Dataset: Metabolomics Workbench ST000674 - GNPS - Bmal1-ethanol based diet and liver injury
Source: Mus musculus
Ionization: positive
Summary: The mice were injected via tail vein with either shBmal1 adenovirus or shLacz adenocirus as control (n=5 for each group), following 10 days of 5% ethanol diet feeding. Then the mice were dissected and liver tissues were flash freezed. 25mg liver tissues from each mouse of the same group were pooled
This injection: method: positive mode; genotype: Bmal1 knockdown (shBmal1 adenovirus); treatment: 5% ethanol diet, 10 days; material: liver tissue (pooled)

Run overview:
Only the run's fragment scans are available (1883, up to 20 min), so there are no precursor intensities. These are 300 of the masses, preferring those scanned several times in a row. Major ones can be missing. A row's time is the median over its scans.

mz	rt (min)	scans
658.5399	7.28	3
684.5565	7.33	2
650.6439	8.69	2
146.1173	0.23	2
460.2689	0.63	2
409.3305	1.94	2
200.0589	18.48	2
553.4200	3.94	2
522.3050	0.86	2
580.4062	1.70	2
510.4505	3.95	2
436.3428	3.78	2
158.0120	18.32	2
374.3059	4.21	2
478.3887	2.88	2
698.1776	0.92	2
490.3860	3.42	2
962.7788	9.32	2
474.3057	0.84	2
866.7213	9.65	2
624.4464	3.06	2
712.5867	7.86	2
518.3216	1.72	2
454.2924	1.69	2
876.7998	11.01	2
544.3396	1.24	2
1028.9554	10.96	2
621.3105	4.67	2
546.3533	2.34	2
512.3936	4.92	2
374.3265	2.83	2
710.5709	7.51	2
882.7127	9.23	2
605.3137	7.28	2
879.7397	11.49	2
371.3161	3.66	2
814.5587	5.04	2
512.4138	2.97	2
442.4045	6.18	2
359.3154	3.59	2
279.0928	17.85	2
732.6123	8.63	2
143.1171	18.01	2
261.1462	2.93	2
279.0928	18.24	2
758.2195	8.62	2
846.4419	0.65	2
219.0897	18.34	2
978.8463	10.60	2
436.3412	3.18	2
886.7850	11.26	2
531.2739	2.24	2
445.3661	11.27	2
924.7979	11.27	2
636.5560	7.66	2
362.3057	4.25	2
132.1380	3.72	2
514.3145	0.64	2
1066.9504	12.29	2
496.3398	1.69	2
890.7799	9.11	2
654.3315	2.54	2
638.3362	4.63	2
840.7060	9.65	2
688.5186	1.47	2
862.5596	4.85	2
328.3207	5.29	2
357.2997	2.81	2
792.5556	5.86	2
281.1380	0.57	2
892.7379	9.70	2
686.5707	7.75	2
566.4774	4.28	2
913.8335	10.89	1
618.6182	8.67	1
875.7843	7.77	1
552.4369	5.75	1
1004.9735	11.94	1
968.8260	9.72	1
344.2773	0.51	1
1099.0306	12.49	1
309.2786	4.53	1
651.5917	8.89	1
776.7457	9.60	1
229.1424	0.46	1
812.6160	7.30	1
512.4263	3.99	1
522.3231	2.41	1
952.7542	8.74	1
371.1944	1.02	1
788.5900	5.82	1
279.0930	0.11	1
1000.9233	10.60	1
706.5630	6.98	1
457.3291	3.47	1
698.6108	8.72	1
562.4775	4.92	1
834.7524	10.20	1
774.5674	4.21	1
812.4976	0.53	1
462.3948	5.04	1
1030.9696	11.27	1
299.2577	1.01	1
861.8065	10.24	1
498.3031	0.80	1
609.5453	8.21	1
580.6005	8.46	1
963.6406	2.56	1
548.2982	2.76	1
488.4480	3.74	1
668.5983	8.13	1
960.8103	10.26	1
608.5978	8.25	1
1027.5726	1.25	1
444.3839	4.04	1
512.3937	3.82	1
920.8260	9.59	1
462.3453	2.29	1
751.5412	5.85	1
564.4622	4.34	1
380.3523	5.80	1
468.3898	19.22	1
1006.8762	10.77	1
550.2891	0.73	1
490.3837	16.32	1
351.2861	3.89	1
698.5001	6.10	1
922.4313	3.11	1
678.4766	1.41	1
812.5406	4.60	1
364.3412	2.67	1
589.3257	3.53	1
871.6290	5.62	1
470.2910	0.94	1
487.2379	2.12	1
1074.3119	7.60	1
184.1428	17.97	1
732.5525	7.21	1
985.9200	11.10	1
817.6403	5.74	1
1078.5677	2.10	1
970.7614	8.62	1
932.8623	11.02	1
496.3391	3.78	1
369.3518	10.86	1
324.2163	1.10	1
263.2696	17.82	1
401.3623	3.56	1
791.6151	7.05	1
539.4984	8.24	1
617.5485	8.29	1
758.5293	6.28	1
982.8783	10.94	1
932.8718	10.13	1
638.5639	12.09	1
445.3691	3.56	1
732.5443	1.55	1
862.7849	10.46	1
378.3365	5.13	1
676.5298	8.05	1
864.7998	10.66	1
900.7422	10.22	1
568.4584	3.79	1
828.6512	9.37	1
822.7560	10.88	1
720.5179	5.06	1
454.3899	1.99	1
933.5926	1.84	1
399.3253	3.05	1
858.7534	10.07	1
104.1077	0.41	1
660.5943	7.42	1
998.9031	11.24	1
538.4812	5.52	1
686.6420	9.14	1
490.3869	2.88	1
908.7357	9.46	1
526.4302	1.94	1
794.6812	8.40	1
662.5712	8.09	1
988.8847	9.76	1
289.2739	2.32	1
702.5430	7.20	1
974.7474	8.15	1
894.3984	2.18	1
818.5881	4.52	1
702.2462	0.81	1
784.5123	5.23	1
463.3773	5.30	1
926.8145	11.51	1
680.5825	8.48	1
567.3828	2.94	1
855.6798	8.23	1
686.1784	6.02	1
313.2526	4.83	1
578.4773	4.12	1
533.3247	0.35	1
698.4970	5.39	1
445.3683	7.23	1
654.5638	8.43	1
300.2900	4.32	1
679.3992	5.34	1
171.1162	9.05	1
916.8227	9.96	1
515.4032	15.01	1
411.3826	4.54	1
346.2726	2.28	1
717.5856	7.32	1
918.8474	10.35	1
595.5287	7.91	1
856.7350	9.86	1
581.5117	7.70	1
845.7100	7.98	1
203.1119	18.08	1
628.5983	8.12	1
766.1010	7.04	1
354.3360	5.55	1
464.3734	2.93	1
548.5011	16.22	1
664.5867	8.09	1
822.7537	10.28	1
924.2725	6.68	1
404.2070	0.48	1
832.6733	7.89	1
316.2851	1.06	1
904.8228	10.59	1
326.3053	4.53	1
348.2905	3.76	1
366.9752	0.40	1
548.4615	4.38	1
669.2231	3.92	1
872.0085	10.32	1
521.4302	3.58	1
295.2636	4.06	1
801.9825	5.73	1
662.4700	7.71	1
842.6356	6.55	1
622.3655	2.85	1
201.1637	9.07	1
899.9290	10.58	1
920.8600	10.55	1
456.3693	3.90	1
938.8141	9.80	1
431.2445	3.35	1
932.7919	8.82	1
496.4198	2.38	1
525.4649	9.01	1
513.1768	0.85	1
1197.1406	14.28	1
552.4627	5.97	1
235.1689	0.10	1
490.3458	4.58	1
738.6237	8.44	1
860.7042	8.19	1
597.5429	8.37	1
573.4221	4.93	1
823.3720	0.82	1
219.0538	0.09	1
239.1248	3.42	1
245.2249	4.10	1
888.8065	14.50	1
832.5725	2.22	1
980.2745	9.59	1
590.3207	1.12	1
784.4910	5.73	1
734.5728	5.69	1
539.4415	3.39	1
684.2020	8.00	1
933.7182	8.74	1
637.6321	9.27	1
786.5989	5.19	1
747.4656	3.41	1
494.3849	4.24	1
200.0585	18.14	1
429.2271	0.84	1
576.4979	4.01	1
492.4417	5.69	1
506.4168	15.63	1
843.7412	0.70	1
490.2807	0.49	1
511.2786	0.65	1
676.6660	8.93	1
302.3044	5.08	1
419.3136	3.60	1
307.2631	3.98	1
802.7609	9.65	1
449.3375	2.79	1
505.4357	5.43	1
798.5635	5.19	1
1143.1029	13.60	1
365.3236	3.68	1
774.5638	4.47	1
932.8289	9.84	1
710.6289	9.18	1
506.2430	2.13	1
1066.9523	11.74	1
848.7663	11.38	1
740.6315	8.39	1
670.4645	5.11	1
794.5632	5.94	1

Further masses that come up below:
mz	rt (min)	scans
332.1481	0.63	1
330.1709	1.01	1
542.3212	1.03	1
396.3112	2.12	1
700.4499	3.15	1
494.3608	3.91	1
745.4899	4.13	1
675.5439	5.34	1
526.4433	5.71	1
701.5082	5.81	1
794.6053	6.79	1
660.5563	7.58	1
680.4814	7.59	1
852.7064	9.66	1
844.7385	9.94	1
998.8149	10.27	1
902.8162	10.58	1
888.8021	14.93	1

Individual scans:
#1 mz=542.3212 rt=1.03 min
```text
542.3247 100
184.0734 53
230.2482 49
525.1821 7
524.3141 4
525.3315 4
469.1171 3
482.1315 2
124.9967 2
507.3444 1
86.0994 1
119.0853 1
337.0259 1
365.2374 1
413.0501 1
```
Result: Probably LPC 20:5, C28H48NO7P, as [M+H]+. Estimated probability 0.76.
Peak formulas, by exact mass:
- m/z 184.0734 C5H15NO4P+
- m/z 230.2482 C14H32NO+
- m/z 524.3141 C28H47NO6P+ loss of H2O
- m/z 542.3247 C28H49NO7P+ precursor

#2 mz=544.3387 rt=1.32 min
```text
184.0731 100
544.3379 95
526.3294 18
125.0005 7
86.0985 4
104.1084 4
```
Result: Fragments are those of a lysophosphatidylcholine. Mass fits LPC 20:4, C28H50NO7P, as [M+H]+.
Peak formulas, by exact mass:
- m/z 125.0005 C2H6O4P+
- m/z 184.0731 C5H15NO4P+
- m/z 526.3294 C28H49NO6P+ loss of H2O
- m/z 544.3379 C28H51NO7P+ precursor

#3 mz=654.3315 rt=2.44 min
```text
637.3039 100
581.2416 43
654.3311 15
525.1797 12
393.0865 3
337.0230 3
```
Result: [M+NH4]+ of C33H50O8P2; best candidate, uncertain: CC(C)(C)c1ccc(OP2(=O)OCC3(CO2)COP(=O)(Oc2ccc(C(C)(C)C)cc2C(C)(C)C)OC3)c(C(C)(C)C)c1. Estimated probability 0.63.
Peak formulas, by exact mass:
- m/z 525.1797 C25H35O8P2+
- m/z 581.2416 C29H43O8P2+ loss of C4H11N
- m/z 637.3039 C33H51O8P2+ loss of NH3
- m/z 654.3311 C33H54NO8P2+ precursor
Candidates for C33H50O8P2 [M+NH4]+, with the chance of each:
- CC(C)(C)c1ccc(OP2(=O)OCC3(CO2)COP(=O)(Oc2ccc(C(C)(C)C)cc2C(C)(C)C)OC3)c(C(C)(C)C)c1, p=0.63
- something else, p=0.37

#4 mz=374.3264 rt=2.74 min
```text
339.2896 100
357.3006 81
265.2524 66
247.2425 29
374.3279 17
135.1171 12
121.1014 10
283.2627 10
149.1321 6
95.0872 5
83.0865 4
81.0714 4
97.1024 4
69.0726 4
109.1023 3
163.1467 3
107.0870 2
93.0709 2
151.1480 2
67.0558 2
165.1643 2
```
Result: Lipid MG 18:1 (C21H40O4, [M+NH4]+); chains and positions are not fixed. Estimated probability 0.91.
Peak formulas, by exact mass:
- m/z 83.0865 C6H11+
- m/z 121.1014 C9H13+
- m/z 135.1171 C10H15+
- m/z 149.1321 C11H17+
- m/z 247.2425 C18H31+
- m/z 265.2524 C18H33O+
- m/z 283.2627 C18H35O2+ loss of C3H9NO2
- m/z 339.2896 C21H39O3+ loss of H2O + NH3
- m/z 357.3006 C21H41O4+ loss of NH3
- m/z 374.3279 C21H44NO4+ precursor

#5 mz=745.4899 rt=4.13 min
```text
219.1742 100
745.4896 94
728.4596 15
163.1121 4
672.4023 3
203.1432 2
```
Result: [M+NH4]+ of C44H61N3O6; best candidate, uncertain: CC(C)(C)c1cc(Cn2c(=O)n(Cc3cc(C(C)(C)C)c(O)c(C(C)(C)C)c3)c(=O)n(Cc3cc(C(C)(C)C)c(O)c(C(C)(C)C)c3)c2=O)ccc1O. Estimated probability 0.67.
Peak formulas, by exact mass:
- m/z 163.1121 C11H15O+
- m/z 219.1742 C15H23O+
- m/z 728.4596 C44H62N3O6+ loss of NH3
- m/z 745.4896 C44H65N4O6+ precursor
Candidates for C44H61N3O6 [M+NH4]+, with the chance of each:
- CC(C)(C)c1cc(Cn2c(=O)n(Cc3cc(C(C)(C)C)c(O)c(C(C)(C)C)c3)c(=O)n(Cc3cc(C(C)(C)C)c(O)c(C(C)(C)C)c3)c2=O)ccc1O, p=0.67
- something else, p=0.33

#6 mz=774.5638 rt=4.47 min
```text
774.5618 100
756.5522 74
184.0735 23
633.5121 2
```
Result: A weak lead: PC 34:2;O, C42H80NO9P, [M+H]+. A better scan would help confirm this. Estimated probability 0.70.
Peak formulas, by exact mass:
- m/z 184.0735 C5H15NO4P+
- m/z 756.5522 C42H79NO8P+ loss of H2O
- m/z 774.5618 C42H81NO9P+ precursor

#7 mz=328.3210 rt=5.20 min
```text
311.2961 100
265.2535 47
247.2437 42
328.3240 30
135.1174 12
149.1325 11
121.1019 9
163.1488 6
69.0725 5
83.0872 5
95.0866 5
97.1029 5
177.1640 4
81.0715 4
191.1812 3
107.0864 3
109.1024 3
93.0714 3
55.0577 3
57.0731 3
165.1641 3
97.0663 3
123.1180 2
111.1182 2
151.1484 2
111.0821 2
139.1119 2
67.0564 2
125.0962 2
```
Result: Probably FA 18:1 ethyl ester, C20H38O2, as [M+NH4]+. Estimated probability 0.72.
Peak formulas, by exact mass:
- m/z 95.0866 C7H11+
- m/z 121.1019 C9H13+
- m/z 135.1174 C10H15+
- m/z 149.1325 C11H17+
- m/z 163.1488 C12H19+
- m/z 177.1640 C13H21+
- m/z 265.2535 C18H33O+
- m/z 311.2961 C20H39O2+ loss of NH3
- m/z 328.3240 C20H42NO2+ precursor

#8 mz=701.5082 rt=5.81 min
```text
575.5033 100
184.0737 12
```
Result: [M+H]+ of C39H73O8P; probably 1-palmitoyl-2-linoleoyl-glycero-3-phosphoethanol, CCCCCC=CCC=CCCCCCCCC(=O)OC(COC(=O)CCCCCCCCCCCCCCC)COP(=O)(O)OCC or a near isomer. Estimated probability 0.81.
Peak formulas, by exact mass:
- m/z 575.5033 C37H67O4+
Candidates for C39H73O8P [M+H]+, with the chance of each:
- 1-palmitoyl-2-linoleoyl-glycero-3-phosphoethanol, CCCCCC=CCC=CCCCCCCCC(=O)OC(COC(=O)CCCCCCCCCCCCCCC)COP(=O)(O)OCC, p=0.35
- something else, p=0.65

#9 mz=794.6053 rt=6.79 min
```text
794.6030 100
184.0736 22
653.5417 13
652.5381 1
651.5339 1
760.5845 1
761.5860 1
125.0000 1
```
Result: Level 3: PC O-38:5 | C46H84NO7P | [M+H]+.
Peak formulas, by exact mass:
- m/z 184.0736 C5H15NO4P+
- m/z 794.6030 C46H85NO7P+ precursor

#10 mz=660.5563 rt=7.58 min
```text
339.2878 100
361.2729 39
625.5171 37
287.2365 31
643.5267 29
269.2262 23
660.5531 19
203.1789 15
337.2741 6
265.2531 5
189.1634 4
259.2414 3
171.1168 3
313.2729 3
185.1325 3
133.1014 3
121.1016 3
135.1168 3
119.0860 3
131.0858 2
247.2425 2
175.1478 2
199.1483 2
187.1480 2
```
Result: Level 3: DG 18:1_20:4 | C41H70O5 | [M+NH4]+. Chain lengths come from the fragments; sn-positions and double-bond positions are open.
Peak formulas, by exact mass:
- m/z 203.1789 C15H23+
- m/z 265.2531 C18H33O+
- m/z 269.2262 C20H29+
- m/z 287.2365 C20H31O+
- m/z 337.2741 C21H37O3+
- m/z 339.2878 C21H39O3+
- m/z 361.2729 C23H37O3+
- m/z 625.5171 C41H69O4+ loss of H2O + NH3
- m/z 643.5267 C41H71O5+ loss of NH3
- m/z 660.5531 C41H74NO5+ precursor

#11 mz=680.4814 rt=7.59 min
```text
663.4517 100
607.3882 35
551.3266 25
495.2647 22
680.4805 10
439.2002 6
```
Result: [M+NH4]+ of C42H63O4P; best candidate, uncertain: Tris(2,4-di-tert-butylphenyl)phosphate, CC(C)(C)c1ccc(OP(=O)(Oc2ccc(C(C)(C)C)cc2C(C)(C)C)Oc2ccc(C(C)(C)C)cc2C(C)(C)C)c(C(C)(C)C)c1. Estimated probability 0.62. Class: Organic phosphoric acids and derivatives.
Peak formulas, by exact mass:
- m/z 495.2647 C30H40O4P+
- m/z 551.3266 C34H48O4P+
- m/z 607.3882 C38H56O4P+ loss of C4H11N
- m/z 663.4517 C42H64O4P+ loss of NH3
- m/z 680.4805 C42H67NO4P+ precursor
Candidates for C42H63O4P [M+NH4]+, with the chance of each:
- Tris(2,4-di-tert-butylphenyl)phosphate, CC(C)(C)c1ccc(OP(=O)(Oc2ccc(C(C)(C)C)cc2C(C)(C)C)Oc2ccc(C(C)(C)C)cc2C(C)(C)C)c(C(C)(C)C)c1, p=0.62
- tris(3,5-ditert-butylphenyl) phosphate, CC(C)(C)c1cc(OP(=O)(Oc2cc(C(C)(C)C)cc(C(C)(C)C)c2)Oc2cc(C(C)(C)C)cc(C(C)(C)C)c2)cc(C(C)(C)C)c1, p=0.04
- something else, p=0.34

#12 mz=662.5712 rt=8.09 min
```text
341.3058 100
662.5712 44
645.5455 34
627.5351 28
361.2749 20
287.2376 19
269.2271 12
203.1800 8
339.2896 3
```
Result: diacylglycerol; DG 18:0_20:4; C41H72O5; [M+NH4]+. Chain lengths come from the fragments; sn-positions and double-bond positions are open.
Peak formulas, by exact mass:
- m/z 203.1800 C15H23+
- m/z 269.2271 C20H29+
- m/z 287.2376 C20H31O+
- m/z 341.3058 C21H41O3+
- m/z 361.2749 C23H37O3+
- m/z 627.5351 C41H71O4+ loss of H2O + NH3
- m/z 645.5455 C41H73O5+ loss of NH3
- m/z 662.5712 C41H76NO5+ precursor

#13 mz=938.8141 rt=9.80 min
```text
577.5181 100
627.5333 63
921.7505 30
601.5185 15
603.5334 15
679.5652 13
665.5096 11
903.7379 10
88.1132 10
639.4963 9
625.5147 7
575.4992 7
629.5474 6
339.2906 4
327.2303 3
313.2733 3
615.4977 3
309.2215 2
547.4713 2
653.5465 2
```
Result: triacylglycerol; TG 57:6; C60H104O6; [M+NH4]+.
Peak formulas, by exact mass:
- m/z 577.5181 C37H69O4+
- m/z 601.5185 C39H69O4+
- m/z 603.5334 C39H71O4+
- m/z 627.5333 C41H71O4+
- m/z 629.5474 C41H73O4+
- m/z 639.4963 C41H67O5+
- m/z 679.5652 C45H75O4+

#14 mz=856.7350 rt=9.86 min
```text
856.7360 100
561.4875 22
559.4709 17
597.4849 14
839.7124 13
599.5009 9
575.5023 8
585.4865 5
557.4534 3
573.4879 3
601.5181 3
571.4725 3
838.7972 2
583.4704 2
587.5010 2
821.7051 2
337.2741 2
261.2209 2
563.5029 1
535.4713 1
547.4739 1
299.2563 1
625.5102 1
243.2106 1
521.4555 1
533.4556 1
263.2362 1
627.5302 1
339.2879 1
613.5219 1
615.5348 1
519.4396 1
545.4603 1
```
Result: [M+NH4]+ of TG 51:5, C54H94O6 (rule-based lipid annotation).
Peak formulas, by exact mass:
- m/z 243.2106 C18H27+
- m/z 261.2209 C18H29O+
- m/z 337.2741 C21H37O3+
- m/z 521.4555 C33H61O4+
- m/z 533.4556 C34H61O4+
- m/z 535.4713 C34H63O4+
- m/z 547.4739 C35H63O4+
- m/z 557.4534 C36H61O4+
- m/z 559.4709 C36H63O4+
- m/z 561.4875 C36H65O4+
- m/z 563.5029 C36H67O4+
- m/z 571.4725 C37H63O4+
- m/z 573.4879 C37H65O4+
- m/z 575.5023 C37H67O4+
- m/z 583.4704 C38H63O4+
- m/z 585.4865 C38H65O4+
- m/z 587.5010 C38H67O4+
- m/z 597.4849 C39H65O4+
- m/z 599.5009 C39H67O4+
- m/z 601.5181 C39H69O4+
- m/z 821.7051 C54H93O5+ loss of H2O + NH3
- m/z 839.7124 C54H95O6+ loss of NH3
- m/z 856.7360 C54H98NO6+ precursor

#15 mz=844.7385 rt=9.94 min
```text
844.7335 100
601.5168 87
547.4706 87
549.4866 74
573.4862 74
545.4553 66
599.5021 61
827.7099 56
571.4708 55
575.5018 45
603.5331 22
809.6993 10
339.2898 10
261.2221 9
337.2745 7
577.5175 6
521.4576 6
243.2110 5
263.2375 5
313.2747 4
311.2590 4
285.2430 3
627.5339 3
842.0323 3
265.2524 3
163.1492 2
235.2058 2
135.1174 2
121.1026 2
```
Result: Lipid: TG 50:4 (C53H94O6, [M+NH4]+).
Peak formulas, by exact mass:
- m/z 243.2110 C18H27+
- m/z 261.2221 C18H29O+
- m/z 263.2375 C18H31O+
- m/z 311.2590 C19H35O3+
- m/z 313.2747 C19H37O3+
- m/z 337.2745 C21H37O3+
- m/z 339.2898 C21H39O3+
- m/z 521.4576 C33H61O4+
- m/z 545.4553 C35H61O4+
- m/z 547.4706 C35H63O4+
- m/z 549.4866 C35H65O4+
- m/z 571.4708 C37H63O4+
- m/z 573.4862 C37H65O4+
- m/z 575.5018 C37H67O4+
- m/z 577.5175 C37H69O4+
- m/z 599.5021 C39H67O4+
- m/z 601.5168 C39H69O4+
- m/z 603.5331 C39H71O4+
- m/z 809.6993 C53H93O5+ loss of H2O + NH3
- m/z 827.7099 C53H95O6+ loss of NH3
- m/z 844.7335 C53H98NO6+ precursor

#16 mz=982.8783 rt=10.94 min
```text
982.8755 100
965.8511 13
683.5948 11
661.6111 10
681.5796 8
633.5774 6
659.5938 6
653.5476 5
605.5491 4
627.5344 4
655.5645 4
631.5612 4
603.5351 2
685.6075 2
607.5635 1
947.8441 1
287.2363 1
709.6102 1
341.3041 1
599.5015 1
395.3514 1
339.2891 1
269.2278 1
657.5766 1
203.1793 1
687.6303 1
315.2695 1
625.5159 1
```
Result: triacylglycerol; TG 60:5; C63H112O6; [M+NH4]+.
Peak formulas, by exact mass:
- m/z 203.1793 C15H23+
- m/z 269.2278 C20H29+
- m/z 287.2363 C20H31O+
- m/z 315.2695 C22H35O+
- m/z 339.2891 C21H39O3+
- m/z 341.3041 C21H41O3+
- m/z 395.3514 C25H47O3+
- m/z 599.5015 C39H67O4+
- m/z 603.5351 C39H71O4+
- m/z 605.5491 C39H73O4+
- m/z 607.5635 C39H75O4+
- m/z 625.5159 C41H69O4+
- m/z 627.5344 C41H71O4+
- m/z 653.5476 C43H73O4+
- m/z 655.5645 C43H75O4+
- m/z 659.5938 C43H79O4+
- m/z 661.6111 C43H81O4+
- m/z 681.5796 C45H77O4+
- m/z 683.5948 C45H79O4+
- m/z 687.6303 C45H83O4+
- m/z 709.6102 C47H81O4+
- m/z 947.8441 C63H111O5+ loss of H2O + NH3
- m/z 965.8511 C63H113O6+ loss of NH3
- m/z 982.8755 C63H116NO6+ precursor

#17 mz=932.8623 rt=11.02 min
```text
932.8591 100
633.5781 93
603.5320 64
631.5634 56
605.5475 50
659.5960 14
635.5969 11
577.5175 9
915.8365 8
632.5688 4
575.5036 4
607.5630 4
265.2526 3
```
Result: Lipid: TG 56:2 (C59H110O6, [M+NH4]+).
Peak formulas, by exact mass:
- m/z 575.5036 C37H67O4+
- m/z 577.5175 C37H69O4+
- m/z 603.5320 C39H71O4+
- m/z 605.5475 C39H73O4+
- m/z 631.5634 C41H75O4+
- m/z 635.5969 C41H79O4+
- m/z 659.5960 C43H79O4+
- m/z 915.8365 C59H111O6+ loss of NH3
- m/z 932.8591 C59H114NO6+ precursor

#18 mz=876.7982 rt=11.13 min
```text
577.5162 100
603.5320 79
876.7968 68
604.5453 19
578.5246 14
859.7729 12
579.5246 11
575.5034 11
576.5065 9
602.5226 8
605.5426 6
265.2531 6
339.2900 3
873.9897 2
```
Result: Lipid: TG 52:2 (C55H102O6, [M+NH4]+).
Peak formulas, by exact mass:
- m/z 265.2531 C18H33O+
- m/z 575.5034 C37H67O4+
- m/z 577.5162 C37H69O4+
- m/z 603.5320 C39H71O4+
- m/z 604.5453 C39H72O4+•
- m/z 859.7729 C55H103O6+ loss of NH3
- m/z 876.7968 C55H106NO6+ precursor

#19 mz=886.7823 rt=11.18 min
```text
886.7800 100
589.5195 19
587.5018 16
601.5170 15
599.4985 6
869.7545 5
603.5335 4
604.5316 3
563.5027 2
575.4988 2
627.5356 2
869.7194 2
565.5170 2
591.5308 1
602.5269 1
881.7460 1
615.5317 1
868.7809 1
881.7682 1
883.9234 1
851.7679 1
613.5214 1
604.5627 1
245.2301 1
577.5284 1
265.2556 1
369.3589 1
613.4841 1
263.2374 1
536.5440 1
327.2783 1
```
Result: Lipid: TG 53:4 (C56H100O6, [M+NH4]+).
Peak formulas, by exact mass:
- m/z 563.5027 C36H67O4+
- m/z 565.5170 C36H69O4+
- m/z 587.5018 C38H67O4+
- m/z 589.5195 C38H69O4+
- m/z 601.5170 C39H69O4+
- m/z 603.5335 C39H71O4+
- m/z 604.5316 C38H70NO4+
- m/z 615.5317 C40H71O4+
- m/z 627.5356 C41H71O4+
- m/z 869.7545 C56H101O6+ loss of NH3
- m/z 886.7800 C56H104NO6+ precursor

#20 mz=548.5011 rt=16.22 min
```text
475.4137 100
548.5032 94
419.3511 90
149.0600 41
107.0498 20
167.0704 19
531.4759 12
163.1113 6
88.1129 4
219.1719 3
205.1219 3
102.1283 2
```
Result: [M+NH4]+ of C35H62O3; probably Irganox 1076, CCCCCCCCCCCCCCCCCCOC(=O)CCc1cc(C(C)(C)C)c(O)c(C(C)(C)C)c1 or a near isomer. Estimated probability 0.87. Class: Fatty Acyls.
Peak formulas, by exact mass:
- m/z 107.0498 C7H7O+
- m/z 149.0600 C9H9O2+
- m/z 163.1113 C11H15O+
- m/z 167.0704 C9H11O3+
- m/z 419.3511 C27H47O3+
- m/z 475.4137 C31H55O3+ loss of C4H11N
- m/z 531.4759 C35H63O3+ loss of NH3
- m/z 548.5032 C35H66NO3+ precursor
Candidates for C35H62O3 [M+NH4]+, with the chance of each:
- Irganox 1076, CCCCCCCCCCCCCCCCCCOC(=O)CCc1cc(C(C)(C)C)c(O)c(C(C)(C)C)c1, p=0.39
- octadecyl 3-(2,3-ditert-butyl-4-hydroxyphenyl)propanoate, CCCCCCCCCCCCCCCCCCOC(=O)CCc1ccc(O)c(C(C)(C)C)c1C(C)(C)C, p=0.03
- something else, p=0.58

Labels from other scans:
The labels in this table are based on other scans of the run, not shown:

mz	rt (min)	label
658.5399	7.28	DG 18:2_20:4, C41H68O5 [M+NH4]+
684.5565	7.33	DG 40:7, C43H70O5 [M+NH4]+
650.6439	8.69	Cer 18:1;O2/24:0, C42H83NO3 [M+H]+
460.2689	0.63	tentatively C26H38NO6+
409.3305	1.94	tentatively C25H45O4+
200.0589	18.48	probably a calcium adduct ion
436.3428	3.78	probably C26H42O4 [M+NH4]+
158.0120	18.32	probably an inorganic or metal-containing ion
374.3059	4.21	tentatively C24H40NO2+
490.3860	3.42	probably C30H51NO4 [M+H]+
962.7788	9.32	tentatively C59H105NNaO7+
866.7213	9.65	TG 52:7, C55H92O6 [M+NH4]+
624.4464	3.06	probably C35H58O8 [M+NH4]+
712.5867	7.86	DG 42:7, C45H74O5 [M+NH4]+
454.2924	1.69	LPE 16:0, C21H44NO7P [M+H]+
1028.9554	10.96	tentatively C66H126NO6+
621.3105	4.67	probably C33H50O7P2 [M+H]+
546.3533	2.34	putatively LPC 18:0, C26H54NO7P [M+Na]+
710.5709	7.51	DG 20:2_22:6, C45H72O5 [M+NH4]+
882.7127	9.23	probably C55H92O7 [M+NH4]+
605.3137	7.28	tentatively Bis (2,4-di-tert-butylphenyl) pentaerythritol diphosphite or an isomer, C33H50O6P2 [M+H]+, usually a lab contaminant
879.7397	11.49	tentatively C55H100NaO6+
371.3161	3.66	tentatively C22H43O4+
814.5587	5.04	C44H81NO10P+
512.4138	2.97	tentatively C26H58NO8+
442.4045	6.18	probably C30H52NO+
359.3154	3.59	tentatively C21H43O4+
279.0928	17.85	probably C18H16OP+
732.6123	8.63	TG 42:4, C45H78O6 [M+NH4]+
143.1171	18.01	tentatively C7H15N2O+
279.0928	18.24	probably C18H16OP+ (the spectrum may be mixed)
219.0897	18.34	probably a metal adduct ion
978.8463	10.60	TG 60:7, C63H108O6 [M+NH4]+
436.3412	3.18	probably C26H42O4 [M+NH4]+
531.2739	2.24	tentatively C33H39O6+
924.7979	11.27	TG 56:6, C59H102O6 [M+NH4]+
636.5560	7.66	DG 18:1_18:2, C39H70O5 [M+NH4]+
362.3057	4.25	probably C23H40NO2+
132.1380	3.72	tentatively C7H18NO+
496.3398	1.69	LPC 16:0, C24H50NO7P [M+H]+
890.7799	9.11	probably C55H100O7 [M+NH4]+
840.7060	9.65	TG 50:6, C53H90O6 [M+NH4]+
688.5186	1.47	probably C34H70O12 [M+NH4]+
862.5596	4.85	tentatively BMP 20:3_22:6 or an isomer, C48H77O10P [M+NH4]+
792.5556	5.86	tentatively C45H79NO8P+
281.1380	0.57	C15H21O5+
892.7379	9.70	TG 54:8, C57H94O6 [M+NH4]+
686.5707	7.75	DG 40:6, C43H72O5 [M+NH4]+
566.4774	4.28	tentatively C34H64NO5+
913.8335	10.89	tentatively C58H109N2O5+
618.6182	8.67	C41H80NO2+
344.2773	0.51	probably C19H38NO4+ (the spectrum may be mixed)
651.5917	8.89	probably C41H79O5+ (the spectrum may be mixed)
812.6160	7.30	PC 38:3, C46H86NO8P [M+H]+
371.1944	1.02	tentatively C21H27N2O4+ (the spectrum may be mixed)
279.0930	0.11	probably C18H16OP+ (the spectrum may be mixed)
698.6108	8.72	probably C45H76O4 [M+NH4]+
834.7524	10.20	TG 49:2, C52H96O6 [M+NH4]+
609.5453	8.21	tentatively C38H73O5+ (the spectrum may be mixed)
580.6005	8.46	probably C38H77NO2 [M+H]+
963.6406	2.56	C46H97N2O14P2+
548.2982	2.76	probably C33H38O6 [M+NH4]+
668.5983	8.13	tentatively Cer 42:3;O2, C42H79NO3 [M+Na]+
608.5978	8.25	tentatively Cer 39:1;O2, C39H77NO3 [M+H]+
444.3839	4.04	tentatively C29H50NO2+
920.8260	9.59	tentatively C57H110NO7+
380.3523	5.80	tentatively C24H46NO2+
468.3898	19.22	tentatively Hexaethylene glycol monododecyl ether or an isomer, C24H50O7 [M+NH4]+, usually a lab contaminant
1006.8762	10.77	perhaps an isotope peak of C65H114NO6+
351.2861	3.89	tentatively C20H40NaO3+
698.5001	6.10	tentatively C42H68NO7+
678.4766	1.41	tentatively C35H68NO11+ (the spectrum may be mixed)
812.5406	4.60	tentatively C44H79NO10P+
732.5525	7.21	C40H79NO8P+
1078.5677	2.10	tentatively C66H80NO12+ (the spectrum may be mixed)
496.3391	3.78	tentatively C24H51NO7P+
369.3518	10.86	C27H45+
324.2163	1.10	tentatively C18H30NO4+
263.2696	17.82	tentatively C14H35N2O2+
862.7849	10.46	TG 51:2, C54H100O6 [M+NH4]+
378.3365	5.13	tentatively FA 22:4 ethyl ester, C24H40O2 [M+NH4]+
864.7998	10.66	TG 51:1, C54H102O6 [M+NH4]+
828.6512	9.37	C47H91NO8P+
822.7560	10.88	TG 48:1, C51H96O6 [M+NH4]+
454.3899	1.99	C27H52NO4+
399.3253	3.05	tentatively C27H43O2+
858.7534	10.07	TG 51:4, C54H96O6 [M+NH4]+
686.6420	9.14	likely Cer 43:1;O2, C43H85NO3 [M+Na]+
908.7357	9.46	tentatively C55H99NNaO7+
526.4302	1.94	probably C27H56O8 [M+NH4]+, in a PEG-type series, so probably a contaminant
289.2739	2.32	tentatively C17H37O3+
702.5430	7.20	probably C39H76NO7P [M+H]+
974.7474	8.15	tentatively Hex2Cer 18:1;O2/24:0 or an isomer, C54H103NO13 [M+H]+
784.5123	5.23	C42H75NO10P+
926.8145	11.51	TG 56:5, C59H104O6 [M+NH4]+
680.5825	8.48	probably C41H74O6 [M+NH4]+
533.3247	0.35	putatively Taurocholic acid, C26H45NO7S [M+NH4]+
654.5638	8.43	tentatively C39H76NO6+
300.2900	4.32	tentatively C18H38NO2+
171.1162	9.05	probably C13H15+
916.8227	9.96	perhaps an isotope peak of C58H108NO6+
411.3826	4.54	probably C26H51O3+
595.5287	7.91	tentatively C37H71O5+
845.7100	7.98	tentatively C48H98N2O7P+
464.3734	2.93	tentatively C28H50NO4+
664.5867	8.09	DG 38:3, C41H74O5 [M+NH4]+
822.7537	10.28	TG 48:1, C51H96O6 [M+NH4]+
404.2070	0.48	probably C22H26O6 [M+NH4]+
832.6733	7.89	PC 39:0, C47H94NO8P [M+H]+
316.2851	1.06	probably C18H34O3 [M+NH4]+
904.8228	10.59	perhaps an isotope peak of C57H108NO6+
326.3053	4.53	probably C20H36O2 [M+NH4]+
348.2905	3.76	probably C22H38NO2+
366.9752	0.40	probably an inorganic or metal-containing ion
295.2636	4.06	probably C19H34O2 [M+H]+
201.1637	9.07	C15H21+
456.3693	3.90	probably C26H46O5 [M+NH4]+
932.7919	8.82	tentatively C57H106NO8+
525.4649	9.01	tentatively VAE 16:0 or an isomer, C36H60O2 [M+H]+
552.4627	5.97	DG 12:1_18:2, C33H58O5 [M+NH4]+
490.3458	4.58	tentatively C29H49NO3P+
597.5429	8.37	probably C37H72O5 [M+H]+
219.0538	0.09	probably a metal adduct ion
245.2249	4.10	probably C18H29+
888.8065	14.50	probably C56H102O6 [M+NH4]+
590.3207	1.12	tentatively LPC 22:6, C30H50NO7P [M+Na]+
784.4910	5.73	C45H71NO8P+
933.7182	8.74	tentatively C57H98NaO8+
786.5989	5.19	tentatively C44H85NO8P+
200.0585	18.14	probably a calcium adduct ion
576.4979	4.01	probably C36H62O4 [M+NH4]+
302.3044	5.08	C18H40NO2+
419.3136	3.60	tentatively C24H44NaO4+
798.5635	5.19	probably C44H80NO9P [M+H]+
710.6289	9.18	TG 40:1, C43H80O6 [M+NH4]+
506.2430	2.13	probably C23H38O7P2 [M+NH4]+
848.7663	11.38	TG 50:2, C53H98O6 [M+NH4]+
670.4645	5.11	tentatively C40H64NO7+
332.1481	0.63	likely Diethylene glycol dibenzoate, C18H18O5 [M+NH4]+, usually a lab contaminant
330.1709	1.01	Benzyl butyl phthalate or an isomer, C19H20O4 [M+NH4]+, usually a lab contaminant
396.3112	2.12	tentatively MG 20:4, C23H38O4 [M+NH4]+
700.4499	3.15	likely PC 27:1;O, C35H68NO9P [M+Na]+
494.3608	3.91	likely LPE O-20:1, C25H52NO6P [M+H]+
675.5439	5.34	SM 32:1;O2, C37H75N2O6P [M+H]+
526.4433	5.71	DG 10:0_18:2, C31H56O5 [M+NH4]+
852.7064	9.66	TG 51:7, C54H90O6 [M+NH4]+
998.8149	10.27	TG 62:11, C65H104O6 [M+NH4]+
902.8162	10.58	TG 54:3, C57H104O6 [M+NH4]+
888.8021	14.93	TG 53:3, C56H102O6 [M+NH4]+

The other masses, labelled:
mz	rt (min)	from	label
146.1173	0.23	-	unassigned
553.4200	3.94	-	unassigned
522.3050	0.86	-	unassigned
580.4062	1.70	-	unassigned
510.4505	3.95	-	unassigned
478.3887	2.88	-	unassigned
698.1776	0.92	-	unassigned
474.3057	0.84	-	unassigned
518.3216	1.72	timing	probably [M+Na]+ of the molecule that gives 496.3398 (LPC 16:0)
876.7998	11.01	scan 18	TG 52:2, C55H102O6 [M+NH4]+
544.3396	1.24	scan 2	LPC 20:4, C28H50NO7P [M+H]+
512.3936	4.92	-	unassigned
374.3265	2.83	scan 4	MG 18:1, C21H40O4 [M+NH4]+
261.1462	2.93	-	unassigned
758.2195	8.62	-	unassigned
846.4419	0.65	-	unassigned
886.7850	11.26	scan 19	TG 53:4, C56H100O6 [M+NH4]+
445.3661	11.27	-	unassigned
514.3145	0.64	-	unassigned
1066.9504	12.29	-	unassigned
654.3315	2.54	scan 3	tentatively CC(C)(C)c1ccc(OP2(=O)OCC3(CO2)COP(=O)(Oc2ccc(C(C)(C)C)cc2C(C)(C)C)OC3)c(C(C)(C)C)c1, C33H50O8P2 [M+NH4]+, usually a lab contaminant
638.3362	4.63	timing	probably [M+NH4]+ of the molecule that gives 621.3105 (C33H50O7P2)
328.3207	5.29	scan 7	likely FA 18:1 ethyl ester, C20H38O2 [M+NH4]+
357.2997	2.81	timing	probably [M+H]+ of the molecule that gives 374.3265 (MG 18:1)
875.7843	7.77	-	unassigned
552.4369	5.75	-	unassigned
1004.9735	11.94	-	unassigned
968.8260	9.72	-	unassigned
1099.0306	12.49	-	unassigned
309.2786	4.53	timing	probably [M+H]+ of the molecule that gives 326.3053 (C20H36O2)
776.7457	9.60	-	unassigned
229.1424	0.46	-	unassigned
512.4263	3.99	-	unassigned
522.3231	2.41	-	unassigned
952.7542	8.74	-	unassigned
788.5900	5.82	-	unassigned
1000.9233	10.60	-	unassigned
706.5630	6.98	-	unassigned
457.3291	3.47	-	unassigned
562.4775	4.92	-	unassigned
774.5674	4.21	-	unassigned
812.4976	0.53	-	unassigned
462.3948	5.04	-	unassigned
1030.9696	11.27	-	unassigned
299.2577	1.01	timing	probably [M+H]+ of the molecule that gives 316.2851 (C18H34O3)
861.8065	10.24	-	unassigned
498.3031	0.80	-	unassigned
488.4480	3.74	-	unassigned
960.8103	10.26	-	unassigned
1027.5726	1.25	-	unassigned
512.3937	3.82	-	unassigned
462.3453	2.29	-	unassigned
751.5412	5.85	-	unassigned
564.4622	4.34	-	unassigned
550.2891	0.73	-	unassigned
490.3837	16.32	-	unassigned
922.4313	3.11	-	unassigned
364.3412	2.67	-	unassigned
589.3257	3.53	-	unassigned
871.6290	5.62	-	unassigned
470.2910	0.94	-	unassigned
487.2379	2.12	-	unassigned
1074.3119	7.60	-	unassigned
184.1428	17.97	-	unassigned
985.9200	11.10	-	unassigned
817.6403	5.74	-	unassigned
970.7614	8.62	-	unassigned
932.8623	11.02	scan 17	TG 56:2, C59H110O6 [M+NH4]+
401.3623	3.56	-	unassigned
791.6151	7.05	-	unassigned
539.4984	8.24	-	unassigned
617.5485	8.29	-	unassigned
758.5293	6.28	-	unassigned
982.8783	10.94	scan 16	TG 60:5, C63H112O6 [M+NH4]+
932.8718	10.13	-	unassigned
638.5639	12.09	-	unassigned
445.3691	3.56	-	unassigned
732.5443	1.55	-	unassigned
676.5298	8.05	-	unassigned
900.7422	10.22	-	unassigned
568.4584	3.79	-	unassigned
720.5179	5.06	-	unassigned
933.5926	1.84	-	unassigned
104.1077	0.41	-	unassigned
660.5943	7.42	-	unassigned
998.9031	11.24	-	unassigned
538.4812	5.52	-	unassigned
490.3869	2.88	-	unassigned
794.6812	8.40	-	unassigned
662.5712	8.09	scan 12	DG 18:0_20:4, C41H72O5 [M+NH4]+
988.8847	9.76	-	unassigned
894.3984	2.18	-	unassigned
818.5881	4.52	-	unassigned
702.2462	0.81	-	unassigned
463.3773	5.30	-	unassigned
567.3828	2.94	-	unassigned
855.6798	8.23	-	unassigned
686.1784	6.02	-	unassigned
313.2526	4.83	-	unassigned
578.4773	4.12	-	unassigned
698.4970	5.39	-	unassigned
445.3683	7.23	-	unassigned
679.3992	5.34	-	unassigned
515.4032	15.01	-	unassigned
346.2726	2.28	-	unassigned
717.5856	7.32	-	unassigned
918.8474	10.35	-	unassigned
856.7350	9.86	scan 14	TG 51:5, C54H94O6 [M+NH4]+
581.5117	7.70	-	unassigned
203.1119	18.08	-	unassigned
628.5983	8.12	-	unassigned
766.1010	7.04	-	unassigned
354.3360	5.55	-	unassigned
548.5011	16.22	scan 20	likely Irganox 1076 or an isomer, C35H62O3 [M+NH4]+, usually a lab contaminant
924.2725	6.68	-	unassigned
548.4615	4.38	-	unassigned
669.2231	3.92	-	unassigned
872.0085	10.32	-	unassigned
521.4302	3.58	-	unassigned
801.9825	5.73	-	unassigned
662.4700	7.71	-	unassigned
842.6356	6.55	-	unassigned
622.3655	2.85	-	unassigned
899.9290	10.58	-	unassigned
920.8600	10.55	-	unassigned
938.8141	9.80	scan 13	TG 57:6, C60H104O6 [M+NH4]+
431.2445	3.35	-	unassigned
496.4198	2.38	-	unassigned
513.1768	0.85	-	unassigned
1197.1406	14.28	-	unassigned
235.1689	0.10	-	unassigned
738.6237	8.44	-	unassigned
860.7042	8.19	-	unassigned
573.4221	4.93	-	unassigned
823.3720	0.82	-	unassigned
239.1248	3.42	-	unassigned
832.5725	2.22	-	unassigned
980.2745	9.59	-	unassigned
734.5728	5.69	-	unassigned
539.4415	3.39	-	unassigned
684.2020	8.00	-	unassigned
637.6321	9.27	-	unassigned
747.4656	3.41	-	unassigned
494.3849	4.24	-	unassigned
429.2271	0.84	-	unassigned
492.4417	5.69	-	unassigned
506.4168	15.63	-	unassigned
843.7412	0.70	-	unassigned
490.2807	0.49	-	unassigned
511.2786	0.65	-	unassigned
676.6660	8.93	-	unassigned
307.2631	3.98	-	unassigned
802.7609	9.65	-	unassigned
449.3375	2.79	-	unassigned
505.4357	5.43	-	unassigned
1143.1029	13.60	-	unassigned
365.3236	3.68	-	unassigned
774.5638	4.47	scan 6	tentatively PC 34:2;O, C42H80NO9P [M+H]+
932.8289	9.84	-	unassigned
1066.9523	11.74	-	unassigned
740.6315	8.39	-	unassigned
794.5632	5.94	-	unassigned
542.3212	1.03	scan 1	likely LPC 20:5, C28H48NO7P [M+H]+
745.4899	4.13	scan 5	tentatively CC(C)(C)c1cc(Cn2c(=O)n(Cc3cc(C(C)(C)C)c(O)c(C(C)(C)C)c3)c(=O)n(Cc3cc(C(C)(C)C)c(O)c(C(C)(C)C)c3)c2=O)ccc1O, C44H61N3O6 [M+NH4]+, usually a lab contaminant
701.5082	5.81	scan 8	likely 1-palmitoyl-2-linoleoyl-glycero-3-phosphoethanol or an isomer, C39H73O8P [M+H]+
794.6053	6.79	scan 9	PC O-38:5, C46H84NO7P [M+H]+
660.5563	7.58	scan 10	DG 18:1_20:4, C41H70O5 [M+NH4]+
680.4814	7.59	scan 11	tentatively Tris(2,4-di-tert-butylphenyl)phosphate, C42H63O4P [M+NH4]+, usually a lab contaminant
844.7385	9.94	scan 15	TG 50:4, C53H94O6 [M+NH4]+

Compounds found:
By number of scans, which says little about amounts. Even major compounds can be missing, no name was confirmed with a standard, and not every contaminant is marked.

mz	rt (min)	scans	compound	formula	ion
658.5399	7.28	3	DG 18:2_20:4	C41H68O5	[M+NH4]+
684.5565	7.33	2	DG 40:7	C43H70O5	[M+NH4]+
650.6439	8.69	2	Cer 18:1;O2/24:0	C42H83NO3	[M+H]+
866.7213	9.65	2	TG 52:7	C55H92O6	[M+NH4]+
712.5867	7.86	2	DG 42:7	C45H74O5	[M+NH4]+
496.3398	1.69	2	LPC 16:0	C24H50NO7P	[M+H]+
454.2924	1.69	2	LPE 16:0	C21H44NO7P	[M+H]+
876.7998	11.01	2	TG 52:2	C55H102O6	[M+NH4]+
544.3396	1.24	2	LPC 20:4	C28H50NO7P	[M+H]+
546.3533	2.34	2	putatively LPC 18:0	C26H54NO7P	[M+Na]+
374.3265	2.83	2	MG 18:1	C21H40O4	[M+NH4]+
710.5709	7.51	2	DG 20:2_22:6	C45H72O5	[M+NH4]+
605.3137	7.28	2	tentatively Bis (2,4-di-tert-butylphenyl) pentaerythritol diphosphite or an isomer, usually a lab contaminant	C33H50O6P2	[M+H]+
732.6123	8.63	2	TG 42:4	C45H78O6	[M+NH4]+
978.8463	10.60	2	TG 60:7	C63H108O6	[M+NH4]+
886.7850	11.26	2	TG 53:4	C56H100O6	[M+NH4]+
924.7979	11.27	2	TG 56:6	C59H102O6	[M+NH4]+
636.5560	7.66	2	DG 18:1_18:2	C39H70O5	[M+NH4]+
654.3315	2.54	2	tentatively CC(C)(C)c1ccc(OP2(=O)OCC3(CO2)COP(=O)(Oc2ccc(C(C)(C)C)cc2C(C)(C)C)OC3)c(C(C)(C)C)c1, usually a lab contaminant	C33H50O8P2	[M+NH4]+
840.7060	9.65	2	TG 50:6	C53H90O6	[M+NH4]+
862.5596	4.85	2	tentatively BMP 20:3_22:6 or an isomer	C48H77O10P	[M+NH4]+
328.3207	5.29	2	likely FA 18:1 ethyl ester	C20H38O2	[M+NH4]+
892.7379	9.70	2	TG 54:8	C57H94O6	[M+NH4]+
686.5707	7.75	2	DG 40:6	C43H72O5	[M+NH4]+
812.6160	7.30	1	PC 38:3	C46H86NO8P	[M+H]+
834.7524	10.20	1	TG 49:2	C52H96O6	[M+NH4]+
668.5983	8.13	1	tentatively Cer 42:3;O2	C42H79NO3	[M+Na]+
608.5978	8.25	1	tentatively Cer 39:1;O2	C39H77NO3	[M+H]+
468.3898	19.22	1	tentatively Hexaethylene glycol monododecyl ether or an isomer, usually a lab contaminant	C24H50O7	[M+NH4]+
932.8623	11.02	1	TG 56:2	C59H110O6	[M+NH4]+
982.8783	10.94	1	TG 60:5	C63H112O6	[M+NH4]+
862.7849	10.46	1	TG 51:2	C54H100O6	[M+NH4]+
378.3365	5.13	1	tentatively FA 22:4 ethyl ester	C24H40O2	[M+NH4]+
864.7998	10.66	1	TG 51:1	C54H102O6	[M+NH4]+
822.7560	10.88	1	TG 48:1	C51H96O6	[M+NH4]+
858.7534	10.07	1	TG 51:4	C54H96O6	[M+NH4]+
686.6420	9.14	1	likely Cer 43:1;O2	C43H85NO3	[M+Na]+
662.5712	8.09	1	DG 18:0_20:4	C41H72O5	[M+NH4]+
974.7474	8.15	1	tentatively Hex2Cer 18:1;O2/24:0 or an isomer	C54H103NO13	[M+H]+
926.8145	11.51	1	TG 56:5	C59H104O6	[M+NH4]+
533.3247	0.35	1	putatively Taurocholic acid	C26H45NO7S	[M+NH4]+
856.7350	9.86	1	TG 51:5	C54H94O6	[M+NH4]+
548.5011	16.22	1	likely Irganox 1076 or an isomer, usually a lab contaminant	C35H62O3	[M+NH4]+
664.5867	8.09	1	DG 38:3	C41H74O5	[M+NH4]+
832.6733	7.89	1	PC 39:0	C47H94NO8P	[M+H]+
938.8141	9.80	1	TG 57:6	C60H104O6	[M+NH4]+
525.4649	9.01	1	tentatively VAE 16:0 or an isomer	C36H60O2	[M+H]+
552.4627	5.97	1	DG 12:1_18:2	C33H58O5	[M+NH4]+
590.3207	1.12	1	tentatively LPC 22:6	C30H50NO7P	[M+Na]+
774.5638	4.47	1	tentatively PC 34:2;O	C42H80NO9P	[M+H]+
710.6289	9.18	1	TG 40:1	C43H80O6	[M+NH4]+
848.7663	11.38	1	TG 50:2	C53H98O6	[M+NH4]+
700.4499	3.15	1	likely PC 27:1;O	C35H68NO9P	[M+Na]+
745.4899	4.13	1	tentatively CC(C)(C)c1cc(Cn2c(=O)n(Cc3cc(C(C)(C)C)c(O)c(C(C)(C)C)c3)c(=O)n(Cc3cc(C(C)(C)C)c(O)c(C(C)(C)C)c3)c2=O)ccc1O, usually a lab contaminant	C44H61N3O6	[M+NH4]+
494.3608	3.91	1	likely LPE O-20:1	C25H52NO6P	[M+H]+
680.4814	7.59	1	tentatively Tris(2,4-di-tert-butylphenyl)phosphate, usually a lab contaminant	C42H63O4P	[M+NH4]+
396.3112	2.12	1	tentatively MG 20:4	C23H38O4	[M+NH4]+
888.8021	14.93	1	TG 53:3	C56H102O6	[M+NH4]+
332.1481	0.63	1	likely Diethylene glycol dibenzoate, usually a lab contaminant	C18H18O5	[M+NH4]+
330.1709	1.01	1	Benzyl butyl phthalate or an isomer, usually a lab contaminant	C19H20O4	[M+NH4]+
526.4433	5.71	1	DG 10:0_18:2	C31H56O5	[M+NH4]+
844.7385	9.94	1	TG 50:4	C53H94O6	[M+NH4]+
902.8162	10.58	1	TG 54:3	C57H104O6	[M+NH4]+
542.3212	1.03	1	likely LPC 20:5	C28H48NO7P	[M+H]+
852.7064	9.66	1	TG 51:7	C54H90O6	[M+NH4]+
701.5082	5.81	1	likely 1-palmitoyl-2-linoleoyl-glycero-3-phosphoethanol or an isomer	C39H73O8P	[M+H]+
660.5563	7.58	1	DG 18:1_20:4	C41H70O5	[M+NH4]+
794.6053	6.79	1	PC O-38:5	C46H84NO7P	[M+H]+
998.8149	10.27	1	TG 62:11	C65H104O6	[M+NH4]+
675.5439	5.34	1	SM 32:1;O2	C37H75N2O6P	[M+H]+